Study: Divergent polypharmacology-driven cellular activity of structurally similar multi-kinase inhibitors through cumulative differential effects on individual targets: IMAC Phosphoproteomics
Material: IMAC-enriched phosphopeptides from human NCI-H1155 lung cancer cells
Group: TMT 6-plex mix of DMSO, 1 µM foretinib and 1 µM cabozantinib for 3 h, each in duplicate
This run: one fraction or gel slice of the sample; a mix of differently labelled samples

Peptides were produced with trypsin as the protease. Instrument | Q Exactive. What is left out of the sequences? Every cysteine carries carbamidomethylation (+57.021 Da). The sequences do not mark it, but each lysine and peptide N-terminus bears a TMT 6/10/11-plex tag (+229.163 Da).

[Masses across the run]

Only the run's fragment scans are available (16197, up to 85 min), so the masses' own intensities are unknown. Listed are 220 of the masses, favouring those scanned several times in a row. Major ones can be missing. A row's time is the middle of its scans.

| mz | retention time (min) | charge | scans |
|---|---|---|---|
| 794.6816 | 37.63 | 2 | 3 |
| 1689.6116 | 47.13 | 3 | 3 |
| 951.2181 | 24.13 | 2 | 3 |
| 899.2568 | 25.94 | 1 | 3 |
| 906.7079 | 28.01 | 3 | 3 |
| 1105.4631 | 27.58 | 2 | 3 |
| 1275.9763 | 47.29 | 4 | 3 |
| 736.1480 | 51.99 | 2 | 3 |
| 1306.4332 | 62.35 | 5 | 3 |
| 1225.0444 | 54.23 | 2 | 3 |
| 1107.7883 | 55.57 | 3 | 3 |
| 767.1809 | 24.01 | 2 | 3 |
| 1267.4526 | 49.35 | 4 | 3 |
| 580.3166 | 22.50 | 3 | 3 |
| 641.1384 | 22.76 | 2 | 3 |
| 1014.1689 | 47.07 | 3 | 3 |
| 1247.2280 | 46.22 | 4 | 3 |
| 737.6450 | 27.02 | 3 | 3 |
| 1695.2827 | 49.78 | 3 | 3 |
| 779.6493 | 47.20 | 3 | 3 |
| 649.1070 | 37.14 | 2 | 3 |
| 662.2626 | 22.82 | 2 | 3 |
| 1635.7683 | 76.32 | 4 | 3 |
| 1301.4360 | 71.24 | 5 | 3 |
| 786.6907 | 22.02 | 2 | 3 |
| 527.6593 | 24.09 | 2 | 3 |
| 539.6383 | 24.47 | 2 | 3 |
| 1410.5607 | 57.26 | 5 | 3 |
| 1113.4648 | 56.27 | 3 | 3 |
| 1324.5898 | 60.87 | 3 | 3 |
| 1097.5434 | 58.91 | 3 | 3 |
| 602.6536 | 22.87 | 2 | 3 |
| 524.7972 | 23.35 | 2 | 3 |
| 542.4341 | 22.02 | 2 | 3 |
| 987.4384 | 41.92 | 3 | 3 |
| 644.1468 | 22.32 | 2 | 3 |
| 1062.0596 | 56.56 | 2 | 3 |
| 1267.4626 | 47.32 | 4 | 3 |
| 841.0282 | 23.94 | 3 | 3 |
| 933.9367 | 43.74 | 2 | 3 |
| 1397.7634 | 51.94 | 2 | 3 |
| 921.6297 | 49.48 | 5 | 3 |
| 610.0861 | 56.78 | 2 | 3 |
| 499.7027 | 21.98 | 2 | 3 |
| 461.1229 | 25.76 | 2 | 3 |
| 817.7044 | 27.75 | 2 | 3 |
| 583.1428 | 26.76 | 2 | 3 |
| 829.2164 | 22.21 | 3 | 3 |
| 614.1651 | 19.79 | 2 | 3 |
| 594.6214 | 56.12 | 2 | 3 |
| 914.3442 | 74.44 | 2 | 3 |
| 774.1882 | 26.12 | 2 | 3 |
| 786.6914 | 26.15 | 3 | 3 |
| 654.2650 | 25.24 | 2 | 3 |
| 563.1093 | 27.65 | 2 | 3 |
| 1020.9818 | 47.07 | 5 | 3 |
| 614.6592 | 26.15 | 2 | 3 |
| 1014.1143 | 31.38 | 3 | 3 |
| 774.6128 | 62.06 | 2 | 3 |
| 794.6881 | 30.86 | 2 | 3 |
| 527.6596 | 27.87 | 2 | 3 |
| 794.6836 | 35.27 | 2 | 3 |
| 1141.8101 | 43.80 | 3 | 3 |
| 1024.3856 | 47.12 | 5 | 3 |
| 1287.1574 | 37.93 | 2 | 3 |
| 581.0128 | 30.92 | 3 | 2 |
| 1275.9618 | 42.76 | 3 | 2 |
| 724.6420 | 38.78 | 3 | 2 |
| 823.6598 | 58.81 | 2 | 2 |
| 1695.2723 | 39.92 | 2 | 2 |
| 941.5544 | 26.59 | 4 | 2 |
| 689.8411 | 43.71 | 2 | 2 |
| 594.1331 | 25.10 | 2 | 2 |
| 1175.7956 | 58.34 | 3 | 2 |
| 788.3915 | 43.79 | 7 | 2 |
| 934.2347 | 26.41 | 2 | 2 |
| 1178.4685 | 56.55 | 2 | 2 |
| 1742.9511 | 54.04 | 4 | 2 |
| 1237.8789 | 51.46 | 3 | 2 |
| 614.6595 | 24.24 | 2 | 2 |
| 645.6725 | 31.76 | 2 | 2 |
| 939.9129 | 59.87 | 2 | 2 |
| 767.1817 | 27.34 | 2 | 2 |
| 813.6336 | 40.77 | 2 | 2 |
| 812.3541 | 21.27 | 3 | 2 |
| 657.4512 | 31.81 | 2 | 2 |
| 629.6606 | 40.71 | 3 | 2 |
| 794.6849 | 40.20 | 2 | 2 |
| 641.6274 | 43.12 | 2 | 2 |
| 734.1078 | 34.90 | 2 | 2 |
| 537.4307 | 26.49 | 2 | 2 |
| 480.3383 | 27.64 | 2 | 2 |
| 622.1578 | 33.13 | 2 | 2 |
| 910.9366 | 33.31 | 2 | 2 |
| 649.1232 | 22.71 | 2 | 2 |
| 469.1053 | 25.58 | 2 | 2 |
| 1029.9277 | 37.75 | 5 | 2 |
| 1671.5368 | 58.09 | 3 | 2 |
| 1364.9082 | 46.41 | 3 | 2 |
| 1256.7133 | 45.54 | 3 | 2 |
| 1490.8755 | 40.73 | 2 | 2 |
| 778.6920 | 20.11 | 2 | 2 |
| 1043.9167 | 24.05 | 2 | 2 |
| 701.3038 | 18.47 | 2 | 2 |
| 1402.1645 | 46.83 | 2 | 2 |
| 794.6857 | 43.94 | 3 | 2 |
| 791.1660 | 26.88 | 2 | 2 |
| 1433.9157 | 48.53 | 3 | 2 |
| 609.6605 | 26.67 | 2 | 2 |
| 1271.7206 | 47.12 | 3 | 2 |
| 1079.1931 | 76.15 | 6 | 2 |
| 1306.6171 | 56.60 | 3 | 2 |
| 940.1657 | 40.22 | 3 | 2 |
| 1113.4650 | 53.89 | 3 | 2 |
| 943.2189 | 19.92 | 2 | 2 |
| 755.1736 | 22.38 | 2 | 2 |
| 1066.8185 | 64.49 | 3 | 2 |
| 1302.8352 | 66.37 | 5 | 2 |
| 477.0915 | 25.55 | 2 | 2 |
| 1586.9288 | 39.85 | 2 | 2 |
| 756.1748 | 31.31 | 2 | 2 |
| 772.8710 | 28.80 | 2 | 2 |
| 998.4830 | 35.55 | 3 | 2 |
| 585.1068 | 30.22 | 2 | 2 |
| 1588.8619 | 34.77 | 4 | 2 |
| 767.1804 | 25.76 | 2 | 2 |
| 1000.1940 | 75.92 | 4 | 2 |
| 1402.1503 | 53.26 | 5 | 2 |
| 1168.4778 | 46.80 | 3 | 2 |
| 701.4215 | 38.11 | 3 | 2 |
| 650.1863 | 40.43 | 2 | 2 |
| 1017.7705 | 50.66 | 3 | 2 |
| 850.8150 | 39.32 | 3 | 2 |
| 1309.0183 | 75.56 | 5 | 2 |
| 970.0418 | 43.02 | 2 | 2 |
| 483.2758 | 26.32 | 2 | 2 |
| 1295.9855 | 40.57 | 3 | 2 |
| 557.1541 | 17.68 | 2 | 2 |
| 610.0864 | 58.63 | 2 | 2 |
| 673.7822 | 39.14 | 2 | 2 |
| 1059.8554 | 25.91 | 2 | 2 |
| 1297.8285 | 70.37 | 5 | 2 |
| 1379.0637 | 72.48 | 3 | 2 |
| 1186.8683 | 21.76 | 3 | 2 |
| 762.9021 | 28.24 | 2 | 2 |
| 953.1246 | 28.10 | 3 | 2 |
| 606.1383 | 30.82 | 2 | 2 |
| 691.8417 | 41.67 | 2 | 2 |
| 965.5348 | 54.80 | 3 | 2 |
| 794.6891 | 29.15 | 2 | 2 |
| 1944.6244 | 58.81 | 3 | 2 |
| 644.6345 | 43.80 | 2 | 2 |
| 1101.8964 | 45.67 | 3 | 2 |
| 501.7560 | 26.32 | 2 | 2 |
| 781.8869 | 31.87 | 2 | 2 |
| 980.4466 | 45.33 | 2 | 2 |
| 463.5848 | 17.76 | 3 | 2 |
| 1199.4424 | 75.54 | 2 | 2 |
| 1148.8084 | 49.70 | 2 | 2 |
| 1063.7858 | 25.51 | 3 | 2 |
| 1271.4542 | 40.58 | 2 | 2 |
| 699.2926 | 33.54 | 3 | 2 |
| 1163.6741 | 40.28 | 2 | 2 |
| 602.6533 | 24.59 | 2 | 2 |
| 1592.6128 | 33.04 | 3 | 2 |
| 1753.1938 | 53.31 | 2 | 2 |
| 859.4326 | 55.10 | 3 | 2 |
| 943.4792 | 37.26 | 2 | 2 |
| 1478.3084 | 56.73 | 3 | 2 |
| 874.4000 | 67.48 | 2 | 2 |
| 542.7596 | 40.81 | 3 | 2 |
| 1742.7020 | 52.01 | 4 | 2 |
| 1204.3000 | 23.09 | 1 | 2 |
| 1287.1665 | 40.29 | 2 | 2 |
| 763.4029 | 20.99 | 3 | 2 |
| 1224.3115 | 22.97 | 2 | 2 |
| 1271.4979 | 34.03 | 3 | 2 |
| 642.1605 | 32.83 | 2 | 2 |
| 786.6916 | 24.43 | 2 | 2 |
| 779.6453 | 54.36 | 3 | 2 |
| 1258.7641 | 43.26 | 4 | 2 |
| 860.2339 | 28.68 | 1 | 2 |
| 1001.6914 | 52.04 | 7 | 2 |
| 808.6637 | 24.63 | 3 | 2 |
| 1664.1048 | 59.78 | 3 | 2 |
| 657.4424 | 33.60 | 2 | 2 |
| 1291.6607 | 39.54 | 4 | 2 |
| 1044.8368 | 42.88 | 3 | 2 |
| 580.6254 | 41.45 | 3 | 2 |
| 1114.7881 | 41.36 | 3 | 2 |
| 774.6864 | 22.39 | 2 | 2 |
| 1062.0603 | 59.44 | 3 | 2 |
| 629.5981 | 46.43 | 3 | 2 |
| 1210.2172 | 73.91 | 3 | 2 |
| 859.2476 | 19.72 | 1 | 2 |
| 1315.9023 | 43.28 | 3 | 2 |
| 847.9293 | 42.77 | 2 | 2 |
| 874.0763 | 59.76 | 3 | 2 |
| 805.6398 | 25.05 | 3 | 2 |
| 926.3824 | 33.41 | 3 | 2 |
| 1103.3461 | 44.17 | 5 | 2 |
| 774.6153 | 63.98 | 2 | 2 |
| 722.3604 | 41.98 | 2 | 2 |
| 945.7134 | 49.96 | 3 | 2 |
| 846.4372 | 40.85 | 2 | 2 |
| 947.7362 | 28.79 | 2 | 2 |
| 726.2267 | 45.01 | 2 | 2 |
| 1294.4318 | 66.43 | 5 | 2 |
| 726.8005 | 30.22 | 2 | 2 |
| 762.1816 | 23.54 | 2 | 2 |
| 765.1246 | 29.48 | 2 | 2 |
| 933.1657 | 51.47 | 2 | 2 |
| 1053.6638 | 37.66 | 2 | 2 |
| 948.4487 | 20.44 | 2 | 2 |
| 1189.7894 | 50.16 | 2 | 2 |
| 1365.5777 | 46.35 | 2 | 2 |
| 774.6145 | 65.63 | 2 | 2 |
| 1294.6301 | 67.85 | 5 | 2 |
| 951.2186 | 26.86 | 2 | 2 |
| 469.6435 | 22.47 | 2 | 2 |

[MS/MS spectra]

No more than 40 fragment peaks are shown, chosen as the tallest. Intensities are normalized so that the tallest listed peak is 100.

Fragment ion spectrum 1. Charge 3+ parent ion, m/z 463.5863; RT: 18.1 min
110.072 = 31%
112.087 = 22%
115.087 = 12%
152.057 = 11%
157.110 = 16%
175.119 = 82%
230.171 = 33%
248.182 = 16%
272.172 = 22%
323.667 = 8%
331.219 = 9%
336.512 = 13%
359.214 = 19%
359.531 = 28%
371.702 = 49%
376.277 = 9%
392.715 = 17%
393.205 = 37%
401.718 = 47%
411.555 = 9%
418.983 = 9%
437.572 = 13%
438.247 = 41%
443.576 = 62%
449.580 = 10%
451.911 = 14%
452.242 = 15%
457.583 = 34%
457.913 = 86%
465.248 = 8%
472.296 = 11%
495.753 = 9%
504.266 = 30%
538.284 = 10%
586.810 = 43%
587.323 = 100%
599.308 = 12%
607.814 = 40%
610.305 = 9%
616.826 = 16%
Top hit: ELDGERERR
Confidence: 0.98
Competing matches: none
Identified fragments: 112.09: immonium R-NH3 | 175.12: y1 | 230.17: whole tag | 331.22: y2 | 359.21: b1 | 392.72: y6-H2O²⁺ | 393.21: y6-NH3²⁺ | 401.72: y6²⁺ | 457.58: prec-H2O³⁺ | 457.91: prec-NH3³⁺ | 465.25: b6²⁺ | 472.30: b2 | 587.32: b3 | 599.31: b8-NH3²⁺ | 607.81: b8²⁺

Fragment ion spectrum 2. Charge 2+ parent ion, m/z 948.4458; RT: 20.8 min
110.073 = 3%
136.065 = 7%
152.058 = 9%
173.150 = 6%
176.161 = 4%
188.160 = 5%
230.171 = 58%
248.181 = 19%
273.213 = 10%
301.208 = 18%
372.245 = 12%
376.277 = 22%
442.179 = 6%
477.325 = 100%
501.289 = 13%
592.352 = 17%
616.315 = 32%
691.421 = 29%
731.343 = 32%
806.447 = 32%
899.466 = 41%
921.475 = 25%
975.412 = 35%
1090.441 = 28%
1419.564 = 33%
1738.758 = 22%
Top hit: AAEDDEDDDVDTK
Confidence: 0.99
Competing matches: none
Identified fragments: 230.17: whole tag | 273.21: a1 | 301.21: b1 | 372.25: b2 | 376.28: y1 | 477.33: y2 | 501.29: b3 | 592.35: y3 | 616.32: b4 | 691.42: y4 | 731.34: b5 | 806.45: y5 | 921.48: y6 | 975.41: b7 | 1090.44: b8 | 1419.56: b11

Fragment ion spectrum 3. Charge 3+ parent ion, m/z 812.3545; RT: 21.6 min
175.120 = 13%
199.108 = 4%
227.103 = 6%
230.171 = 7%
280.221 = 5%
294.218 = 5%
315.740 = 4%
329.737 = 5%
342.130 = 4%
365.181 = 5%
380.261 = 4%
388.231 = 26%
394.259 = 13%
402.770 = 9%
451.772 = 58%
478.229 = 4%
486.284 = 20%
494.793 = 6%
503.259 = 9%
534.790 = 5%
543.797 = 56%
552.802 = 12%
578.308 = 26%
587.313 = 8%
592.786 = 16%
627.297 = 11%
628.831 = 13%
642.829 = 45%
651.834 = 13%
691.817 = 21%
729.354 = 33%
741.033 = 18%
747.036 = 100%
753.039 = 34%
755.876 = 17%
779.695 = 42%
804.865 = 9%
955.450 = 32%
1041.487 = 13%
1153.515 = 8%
Top hit: KAEDS[+79.9663]DS[+79.9663]EPEPEDNVR
Confidence: 0.99
Competing matches: none
Identified fragments: 175.12: y1 | 199.11: internal-EP-CO | 227.10: internal-EP | 230.17: whole tag | 294.22: b1²⁺ | 329.74: b2²⁺ | 342.13: internal-PED | 365.18: y6²⁺ | 388.23: y3 | 394.26: b3²⁺ | 451.77: b4²⁺ | 478.23: y8²⁺ | 486.28: b5-H3PO4²⁺ | 503.26: y4 | 543.80: b6-H3PO4²⁺ | 592.79: b6²⁺ | 627.30: b7-H3PO4²⁺ | 691.82: b8-H3PO4²⁺ | 729.35: y6 | 779.70: prec-H3PO4³⁺ | 804.87: b10-H3PO4²⁺ | 955.45: y8 | 1153.52: y10-H3PO4

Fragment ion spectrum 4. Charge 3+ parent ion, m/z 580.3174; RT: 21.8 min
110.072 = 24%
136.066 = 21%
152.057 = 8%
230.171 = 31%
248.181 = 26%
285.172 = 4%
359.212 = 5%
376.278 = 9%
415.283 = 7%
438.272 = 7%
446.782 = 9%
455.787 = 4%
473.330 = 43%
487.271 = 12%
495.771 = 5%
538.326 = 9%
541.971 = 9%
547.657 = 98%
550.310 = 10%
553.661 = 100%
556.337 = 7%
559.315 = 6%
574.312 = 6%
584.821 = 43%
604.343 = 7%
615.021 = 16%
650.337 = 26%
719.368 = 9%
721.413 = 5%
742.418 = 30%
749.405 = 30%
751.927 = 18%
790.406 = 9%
Top hit: EQYVPPRS[+79.9663]PK
Confidence: 0.99
Competing matches: none
Identified fragments: 230.17: whole tag | 359.21: b1 | 376.28: y1 | 446.78: y6-H3PO4²⁺ | 473.33: y2 | 487.27: b2 | 495.77: y6²⁺ | 547.66: prec-H3PO4³⁺ | 550.31: b7²⁺ | 574.31: prec-H2O³⁺ | 584.82: b8-H3PO4²⁺ | 650.34: b3 | 721.41: a4 | 749.41: b4

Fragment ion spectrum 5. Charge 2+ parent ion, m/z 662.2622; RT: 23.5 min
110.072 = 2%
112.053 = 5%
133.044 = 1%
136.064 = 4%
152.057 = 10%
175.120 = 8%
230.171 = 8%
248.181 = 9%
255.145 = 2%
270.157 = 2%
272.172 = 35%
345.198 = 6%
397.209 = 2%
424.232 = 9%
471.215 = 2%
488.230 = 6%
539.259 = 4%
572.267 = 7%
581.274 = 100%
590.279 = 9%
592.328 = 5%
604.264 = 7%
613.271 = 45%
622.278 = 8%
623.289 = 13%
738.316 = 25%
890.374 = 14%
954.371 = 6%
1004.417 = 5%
Top hit: DYDDM[+15.9949]S[+79.9663]PR
Confidence: 0.99
Competing matches: none
Identified fragments: 175.12: y1 | 230.17: whole tag | 255.15: y2-NH3 | 272.17: y2 | 345.20: b1 | 488.23: y4-H3PO4 | 613.27: prec-H3PO4²⁺ | 623.29: b3 | 738.32: b4 | 954.37: b6-H3PO4

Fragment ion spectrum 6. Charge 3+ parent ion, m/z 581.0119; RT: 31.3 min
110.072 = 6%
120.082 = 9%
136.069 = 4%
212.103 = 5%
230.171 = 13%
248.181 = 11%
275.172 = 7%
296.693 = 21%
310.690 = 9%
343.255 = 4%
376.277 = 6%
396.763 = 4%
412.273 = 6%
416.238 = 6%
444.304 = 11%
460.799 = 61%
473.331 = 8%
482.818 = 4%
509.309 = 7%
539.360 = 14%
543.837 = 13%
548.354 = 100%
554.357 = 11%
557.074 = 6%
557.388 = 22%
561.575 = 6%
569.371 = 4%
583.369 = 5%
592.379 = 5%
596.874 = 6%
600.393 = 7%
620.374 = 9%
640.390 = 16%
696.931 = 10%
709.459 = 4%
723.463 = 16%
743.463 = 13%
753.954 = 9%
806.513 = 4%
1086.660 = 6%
Top hit: TLIPS[+79.9663]PPPRPK
Confidence: 0.99
Competing matches: none
Identified fragments: 230.17: whole tag | 376.28: y1 | 412.27: y5²⁺ | 444.30: b2 | 460.80: y6²⁺ | 473.33: y2 | 543.84: y8-H3PO4²⁺ | 548.35: prec-H3PO4³⁺ | 557.39: b3 | 709.46: y4-NH3 | 723.46: b5-H3PO4 | 806.51: y5-NH3 | 1086.66: y8-H3PO4

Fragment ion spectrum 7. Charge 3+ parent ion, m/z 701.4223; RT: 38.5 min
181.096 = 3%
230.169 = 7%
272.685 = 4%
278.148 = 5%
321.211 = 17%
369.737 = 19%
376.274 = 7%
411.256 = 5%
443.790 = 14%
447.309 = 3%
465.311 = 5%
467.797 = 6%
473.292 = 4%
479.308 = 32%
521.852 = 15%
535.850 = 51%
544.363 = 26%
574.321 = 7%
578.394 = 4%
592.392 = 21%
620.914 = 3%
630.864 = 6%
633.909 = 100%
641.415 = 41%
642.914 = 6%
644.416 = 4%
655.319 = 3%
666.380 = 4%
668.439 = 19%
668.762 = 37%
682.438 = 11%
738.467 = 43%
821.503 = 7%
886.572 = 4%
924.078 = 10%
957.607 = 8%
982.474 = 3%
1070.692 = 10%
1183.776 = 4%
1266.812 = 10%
Top hit: GKLEAIIT[+79.9663]PPPAK
Confidence: 0.99
Competing matches: none
Identified fragments: 230.17: whole tag | 272.69: y3²⁺ | 321.21: y4²⁺ | 369.74: y5²⁺ | 376.27: y1 | 411.26: y6-H3PO4²⁺ | 443.79: b4²⁺ | 447.31: y2 | 467.80: y7-H3PO4²⁺ | 479.31: b5²⁺ | 535.85: b6²⁺ | 544.36: y3 | 592.39: b7²⁺ | 633.91: b8-H3PO4²⁺ | 641.42: y4 | 668.76: prec-H3PO4³⁺ | 682.44: b9-H3PO4²⁺ | 738.47: y5 | 821.50: y6-H3PO4 | 886.57: b4 | 957.61: b5 | 1070.69: b6 | 1183.78: b7 | 1266.81: b8-H3PO4

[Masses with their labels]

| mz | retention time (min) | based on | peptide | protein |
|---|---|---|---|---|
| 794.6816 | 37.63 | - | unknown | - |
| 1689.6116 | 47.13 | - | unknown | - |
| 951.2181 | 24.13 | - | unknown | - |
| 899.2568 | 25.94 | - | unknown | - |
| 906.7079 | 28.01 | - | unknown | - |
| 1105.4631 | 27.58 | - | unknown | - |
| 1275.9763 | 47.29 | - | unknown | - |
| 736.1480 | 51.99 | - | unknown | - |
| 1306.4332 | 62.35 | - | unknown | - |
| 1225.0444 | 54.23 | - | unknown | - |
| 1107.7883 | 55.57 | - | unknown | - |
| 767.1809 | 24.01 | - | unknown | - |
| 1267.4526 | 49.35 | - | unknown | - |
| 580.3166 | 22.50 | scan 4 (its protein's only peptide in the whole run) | EQYVPPRS[+79.9663]PK | LARP4 (rests on one peptide) |
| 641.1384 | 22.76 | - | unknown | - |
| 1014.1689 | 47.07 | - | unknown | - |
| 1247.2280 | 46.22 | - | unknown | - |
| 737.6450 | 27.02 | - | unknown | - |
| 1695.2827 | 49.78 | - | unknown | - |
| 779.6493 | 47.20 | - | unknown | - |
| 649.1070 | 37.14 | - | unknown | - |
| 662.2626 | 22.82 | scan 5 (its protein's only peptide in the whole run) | DYDDM[+15.9949]S[+79.9663]PR | HNRNPK (rests on one peptide) |
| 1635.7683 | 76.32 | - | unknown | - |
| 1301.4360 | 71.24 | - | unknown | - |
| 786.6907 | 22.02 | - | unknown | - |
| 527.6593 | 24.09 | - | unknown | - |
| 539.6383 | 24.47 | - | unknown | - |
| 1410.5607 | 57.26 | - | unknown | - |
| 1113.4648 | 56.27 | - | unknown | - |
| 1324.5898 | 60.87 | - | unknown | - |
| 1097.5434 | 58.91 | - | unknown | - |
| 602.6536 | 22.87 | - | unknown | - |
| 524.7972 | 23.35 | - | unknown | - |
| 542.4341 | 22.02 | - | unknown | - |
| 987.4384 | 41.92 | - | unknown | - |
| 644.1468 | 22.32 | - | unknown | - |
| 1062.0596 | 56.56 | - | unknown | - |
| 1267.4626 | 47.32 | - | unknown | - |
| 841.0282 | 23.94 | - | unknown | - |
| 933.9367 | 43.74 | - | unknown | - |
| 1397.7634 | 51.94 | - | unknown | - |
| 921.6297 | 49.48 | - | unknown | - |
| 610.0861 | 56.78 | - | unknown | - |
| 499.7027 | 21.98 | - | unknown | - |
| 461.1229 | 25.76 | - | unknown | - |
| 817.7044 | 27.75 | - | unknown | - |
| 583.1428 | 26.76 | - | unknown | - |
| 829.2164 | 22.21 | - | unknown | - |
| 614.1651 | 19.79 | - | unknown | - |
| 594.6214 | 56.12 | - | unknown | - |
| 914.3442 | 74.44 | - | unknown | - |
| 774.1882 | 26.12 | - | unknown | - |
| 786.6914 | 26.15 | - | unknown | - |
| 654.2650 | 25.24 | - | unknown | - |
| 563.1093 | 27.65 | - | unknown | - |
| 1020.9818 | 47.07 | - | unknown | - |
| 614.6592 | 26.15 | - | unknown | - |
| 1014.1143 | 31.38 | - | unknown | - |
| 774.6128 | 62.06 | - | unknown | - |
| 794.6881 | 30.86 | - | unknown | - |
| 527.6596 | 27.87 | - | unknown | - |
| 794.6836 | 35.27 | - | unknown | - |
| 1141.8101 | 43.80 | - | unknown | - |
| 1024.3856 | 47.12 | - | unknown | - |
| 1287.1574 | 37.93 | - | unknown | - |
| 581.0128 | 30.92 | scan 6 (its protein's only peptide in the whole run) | TLIPS[+79.9663]PPPRPK | GGA3 (rests on one peptide) |
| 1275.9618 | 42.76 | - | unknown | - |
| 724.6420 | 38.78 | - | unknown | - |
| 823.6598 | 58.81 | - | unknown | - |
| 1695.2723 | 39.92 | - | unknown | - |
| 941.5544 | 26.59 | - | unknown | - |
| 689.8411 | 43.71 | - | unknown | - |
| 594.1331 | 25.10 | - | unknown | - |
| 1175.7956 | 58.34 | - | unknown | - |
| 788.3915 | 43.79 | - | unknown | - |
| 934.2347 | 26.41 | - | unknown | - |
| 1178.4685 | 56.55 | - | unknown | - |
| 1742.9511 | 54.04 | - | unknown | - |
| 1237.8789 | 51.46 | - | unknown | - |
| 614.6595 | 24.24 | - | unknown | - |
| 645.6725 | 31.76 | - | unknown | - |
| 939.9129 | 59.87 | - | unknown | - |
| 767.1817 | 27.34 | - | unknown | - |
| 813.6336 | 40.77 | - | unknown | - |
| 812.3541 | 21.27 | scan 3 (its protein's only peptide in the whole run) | KAEDS[+79.9663]DS[+79.9663]EPEPEDNVR | XRN2 (rests on one peptide) |
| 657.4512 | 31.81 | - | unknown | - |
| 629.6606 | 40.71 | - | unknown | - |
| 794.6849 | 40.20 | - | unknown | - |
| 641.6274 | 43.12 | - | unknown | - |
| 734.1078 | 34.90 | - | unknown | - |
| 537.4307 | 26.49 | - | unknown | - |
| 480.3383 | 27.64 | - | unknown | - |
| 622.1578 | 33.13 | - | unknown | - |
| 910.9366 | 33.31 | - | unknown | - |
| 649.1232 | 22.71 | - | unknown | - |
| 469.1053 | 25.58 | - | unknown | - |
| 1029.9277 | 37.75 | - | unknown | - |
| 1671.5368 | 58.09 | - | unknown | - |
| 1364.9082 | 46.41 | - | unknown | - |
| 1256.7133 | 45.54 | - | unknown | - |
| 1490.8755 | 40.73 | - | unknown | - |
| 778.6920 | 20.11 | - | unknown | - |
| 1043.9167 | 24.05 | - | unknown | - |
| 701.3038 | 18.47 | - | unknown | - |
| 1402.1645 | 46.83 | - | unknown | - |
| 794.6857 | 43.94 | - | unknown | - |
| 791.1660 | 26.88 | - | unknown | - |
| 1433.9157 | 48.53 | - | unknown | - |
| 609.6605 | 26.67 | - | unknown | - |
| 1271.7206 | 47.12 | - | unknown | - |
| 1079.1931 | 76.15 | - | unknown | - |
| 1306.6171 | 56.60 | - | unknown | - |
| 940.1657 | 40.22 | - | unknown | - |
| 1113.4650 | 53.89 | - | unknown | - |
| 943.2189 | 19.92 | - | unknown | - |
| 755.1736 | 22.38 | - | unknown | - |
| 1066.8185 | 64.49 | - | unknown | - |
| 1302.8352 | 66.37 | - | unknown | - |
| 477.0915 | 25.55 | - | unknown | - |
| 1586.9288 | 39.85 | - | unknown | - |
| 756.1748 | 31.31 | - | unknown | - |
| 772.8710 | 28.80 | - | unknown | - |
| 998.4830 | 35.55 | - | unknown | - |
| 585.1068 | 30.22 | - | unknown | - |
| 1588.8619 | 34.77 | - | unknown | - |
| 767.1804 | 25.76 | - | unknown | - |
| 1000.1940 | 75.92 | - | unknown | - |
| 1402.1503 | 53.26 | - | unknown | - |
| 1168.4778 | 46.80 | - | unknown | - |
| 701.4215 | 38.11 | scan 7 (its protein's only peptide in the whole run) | GKLEAIIT[+79.9663]PPPAK | MACROH2A1 (rests on one peptide) |
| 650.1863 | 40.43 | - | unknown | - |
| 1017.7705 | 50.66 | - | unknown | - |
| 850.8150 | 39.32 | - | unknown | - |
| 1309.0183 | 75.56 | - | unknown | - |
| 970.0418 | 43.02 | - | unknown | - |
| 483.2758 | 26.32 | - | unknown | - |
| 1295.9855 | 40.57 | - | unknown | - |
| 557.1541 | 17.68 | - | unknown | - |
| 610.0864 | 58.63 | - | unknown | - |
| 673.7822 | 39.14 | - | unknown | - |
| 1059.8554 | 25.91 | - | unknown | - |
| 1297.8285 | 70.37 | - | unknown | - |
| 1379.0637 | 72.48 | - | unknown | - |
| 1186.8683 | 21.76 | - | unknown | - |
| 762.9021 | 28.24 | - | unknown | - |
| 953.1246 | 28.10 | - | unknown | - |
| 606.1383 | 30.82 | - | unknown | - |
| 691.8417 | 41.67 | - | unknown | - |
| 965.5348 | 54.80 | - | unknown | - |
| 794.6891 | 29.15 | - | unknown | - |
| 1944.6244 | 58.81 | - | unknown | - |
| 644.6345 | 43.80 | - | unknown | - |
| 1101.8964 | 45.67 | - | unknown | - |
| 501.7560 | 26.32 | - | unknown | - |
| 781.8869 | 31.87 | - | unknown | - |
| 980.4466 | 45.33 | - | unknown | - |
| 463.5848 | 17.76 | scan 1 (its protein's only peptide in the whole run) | ELDGERERR | TPM4 (rests on one peptide) |
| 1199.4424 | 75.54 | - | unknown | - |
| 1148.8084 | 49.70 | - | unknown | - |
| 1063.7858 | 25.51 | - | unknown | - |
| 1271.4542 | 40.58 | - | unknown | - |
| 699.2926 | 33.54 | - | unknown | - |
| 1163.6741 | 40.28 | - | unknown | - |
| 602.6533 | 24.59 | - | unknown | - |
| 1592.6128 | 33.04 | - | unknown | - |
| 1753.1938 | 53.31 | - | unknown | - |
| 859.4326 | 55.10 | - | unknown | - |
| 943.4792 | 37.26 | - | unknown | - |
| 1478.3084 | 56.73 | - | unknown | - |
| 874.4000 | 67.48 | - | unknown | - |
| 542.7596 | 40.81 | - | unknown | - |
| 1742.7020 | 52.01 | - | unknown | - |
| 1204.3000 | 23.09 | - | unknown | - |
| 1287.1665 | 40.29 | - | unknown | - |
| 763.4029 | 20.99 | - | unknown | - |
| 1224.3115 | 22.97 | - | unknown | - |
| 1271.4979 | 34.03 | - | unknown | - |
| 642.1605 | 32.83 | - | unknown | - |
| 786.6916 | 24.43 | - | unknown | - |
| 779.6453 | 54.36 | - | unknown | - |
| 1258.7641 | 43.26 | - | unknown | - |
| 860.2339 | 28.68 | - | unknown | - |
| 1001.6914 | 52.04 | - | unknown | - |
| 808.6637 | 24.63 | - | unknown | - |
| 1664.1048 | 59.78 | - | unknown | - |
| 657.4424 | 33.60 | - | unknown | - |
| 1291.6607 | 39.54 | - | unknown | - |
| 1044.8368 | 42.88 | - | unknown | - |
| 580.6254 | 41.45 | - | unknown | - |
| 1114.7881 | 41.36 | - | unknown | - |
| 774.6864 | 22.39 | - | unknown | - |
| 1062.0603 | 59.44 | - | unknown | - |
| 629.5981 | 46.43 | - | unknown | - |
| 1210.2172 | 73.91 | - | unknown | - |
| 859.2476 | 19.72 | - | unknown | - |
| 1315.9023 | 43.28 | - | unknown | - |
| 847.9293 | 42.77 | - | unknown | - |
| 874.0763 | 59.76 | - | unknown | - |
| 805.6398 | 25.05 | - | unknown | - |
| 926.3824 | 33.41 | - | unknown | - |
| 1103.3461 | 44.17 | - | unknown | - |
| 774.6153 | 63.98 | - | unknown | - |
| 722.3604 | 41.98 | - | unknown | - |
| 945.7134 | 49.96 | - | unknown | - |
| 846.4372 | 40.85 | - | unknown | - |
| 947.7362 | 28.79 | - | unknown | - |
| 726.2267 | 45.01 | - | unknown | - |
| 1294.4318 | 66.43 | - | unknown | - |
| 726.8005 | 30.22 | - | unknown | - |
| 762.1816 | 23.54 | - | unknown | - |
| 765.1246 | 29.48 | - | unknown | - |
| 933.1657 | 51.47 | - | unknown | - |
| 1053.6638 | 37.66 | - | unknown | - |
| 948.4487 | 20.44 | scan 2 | AAEDDEDDDVDTK | PTMA |
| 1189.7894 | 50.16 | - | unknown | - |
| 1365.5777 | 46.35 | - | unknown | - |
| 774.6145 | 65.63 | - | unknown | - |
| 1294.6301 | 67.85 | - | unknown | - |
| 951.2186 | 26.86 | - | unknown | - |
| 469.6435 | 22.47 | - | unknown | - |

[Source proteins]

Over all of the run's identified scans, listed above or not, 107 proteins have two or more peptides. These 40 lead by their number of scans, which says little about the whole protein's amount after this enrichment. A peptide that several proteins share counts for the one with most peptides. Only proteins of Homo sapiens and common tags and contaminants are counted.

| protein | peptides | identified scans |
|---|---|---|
| Serine/arginine repetitive matrix protein 2 (SRRM2, Q9UQ35) | 10 | 14 |
| Serine/arginine repetitive matrix protein 1 (SRRM1, Q8IYB3) | 10 | 11 |
| Chromobox protein homolog 3 (CBX3, Q13185) | 5 | 7 |
| Microtubule-associated protein 1B (MAP1B, P46821) | 5 | 6 |
| 17S U2 SnRNP complex component HTATSF1 (HTATSF1, O43719) | 4 | 6 |
| 28 kDa heat- and acid-stable phosphoprotein (PDAP1, Q13442) | 2 | 6 |
| Heat shock protein HSP 90-alpha (HSP90AA1, P07900) | 5 | 5 |
| Bcl-2-associated transcription factor 1 (BCLAF1, Q9NYF8) | 5 | 5 |
| Polyadenylate-binding protein 1 (PABPC1, P11940) (or a close relative) | 4 | 5 |
| Peptidyl-prolyl cis-trans isomerase A (PPIA, P62937) | 4 | 5 |
| Elongation factor 2 (EEF2, P13639) | 4 | 5 |
| E3 ubiquitin-protein ligase HUWE1 (HUWE1, Q7Z6Z7) | 4 | 5 |
| RNA-binding protein 15 (RBM15, Q96T37) | 3 | 5 |
| Prothymosin alpha (PTMA, P06454) | 3 | 5 |
| PC4 and SFRS1-interacting protein (PSIP1, O75475) | 2 | 5 |
| Stress-70 protein, mitochondrial (HSPA9, P38646) | 4 | 4 |
| Transitional endoplasmic reticulum ATPase (VCP, P55072) | 4 | 4 |
| Tight junction protein 2 (TJP2, Q9UDY2) | 4 | 4 |
| Histone H2B type 1-J (H2BC11, P06899) (or a close relative) | 3 | 4 |
| AP2-associated protein kinase 1 (AAK1, Q2M2I8) | 3 | 4 |
| BUD13 homolog (BUD13, Q9BRD0) | 3 | 4 |
| Alpha-enolase (ENO1, P06733) | 3 | 4 |
| H/ACA ribonucleoprotein complex subunit DKC1 (DKC1, O60832) | 2 | 4 |
| Heat shock cognate 71 kDa protein (HSPA8, P11142) | 2 | 4 |
| Serine/arginine-rich splicing factor 2 (SRSF2, Q01130) | 2 | 4 |
| Eukaryotic translation initiation factor 5B (EIF5B, O60841) | 2 | 4 |
| Choline-phosphate cytidylyltransferase A (PCYT1A, P49585) | 2 | 4 |
| Protein phosphatase inhibitor 2 family member B (PPP1R2B, Q6NXS1) (or a close relative) | 2 | 4 |
| Actin filament-associated protein 1 (AFAP1, Q8N556) | 3 | 3 |
| Lamin-B1 (LMNB1, P20700) | 3 | 3 |
| Proliferation marker protein Ki-67 (MKI67, P46013) | 3 | 3 |
| DNA replication licensing factor MCM2 (MCM2, P49736) | 3 | 3 |
| Heterogeneous nuclear ribonucleoproteins C1/C2 (HNRNPC, P07910) | 3 | 3 |
| Protein polybromo-1 (PBRM1, Q86U86) | 3 | 3 |
| 182 kDa tankyrase-1-binding protein (TNKS1BP1, Q9C0C2) | 3 | 3 |
| Stathmin (STMN1, P16949) | 3 | 3 |
| DNA replication licensing factor MCM6 (MCM6, Q14566) | 3 | 3 |
| Zinc finger protein 106 (ZNF106, Q9H2Y7) | 3 | 3 |
| Ataxin-2-like protein (ATXN2L, Q8WWM7) | 2 | 3 |
| Heterogeneous nuclear ribonucleoprotein U (HNRNPU, Q00839) | 2 | 3 |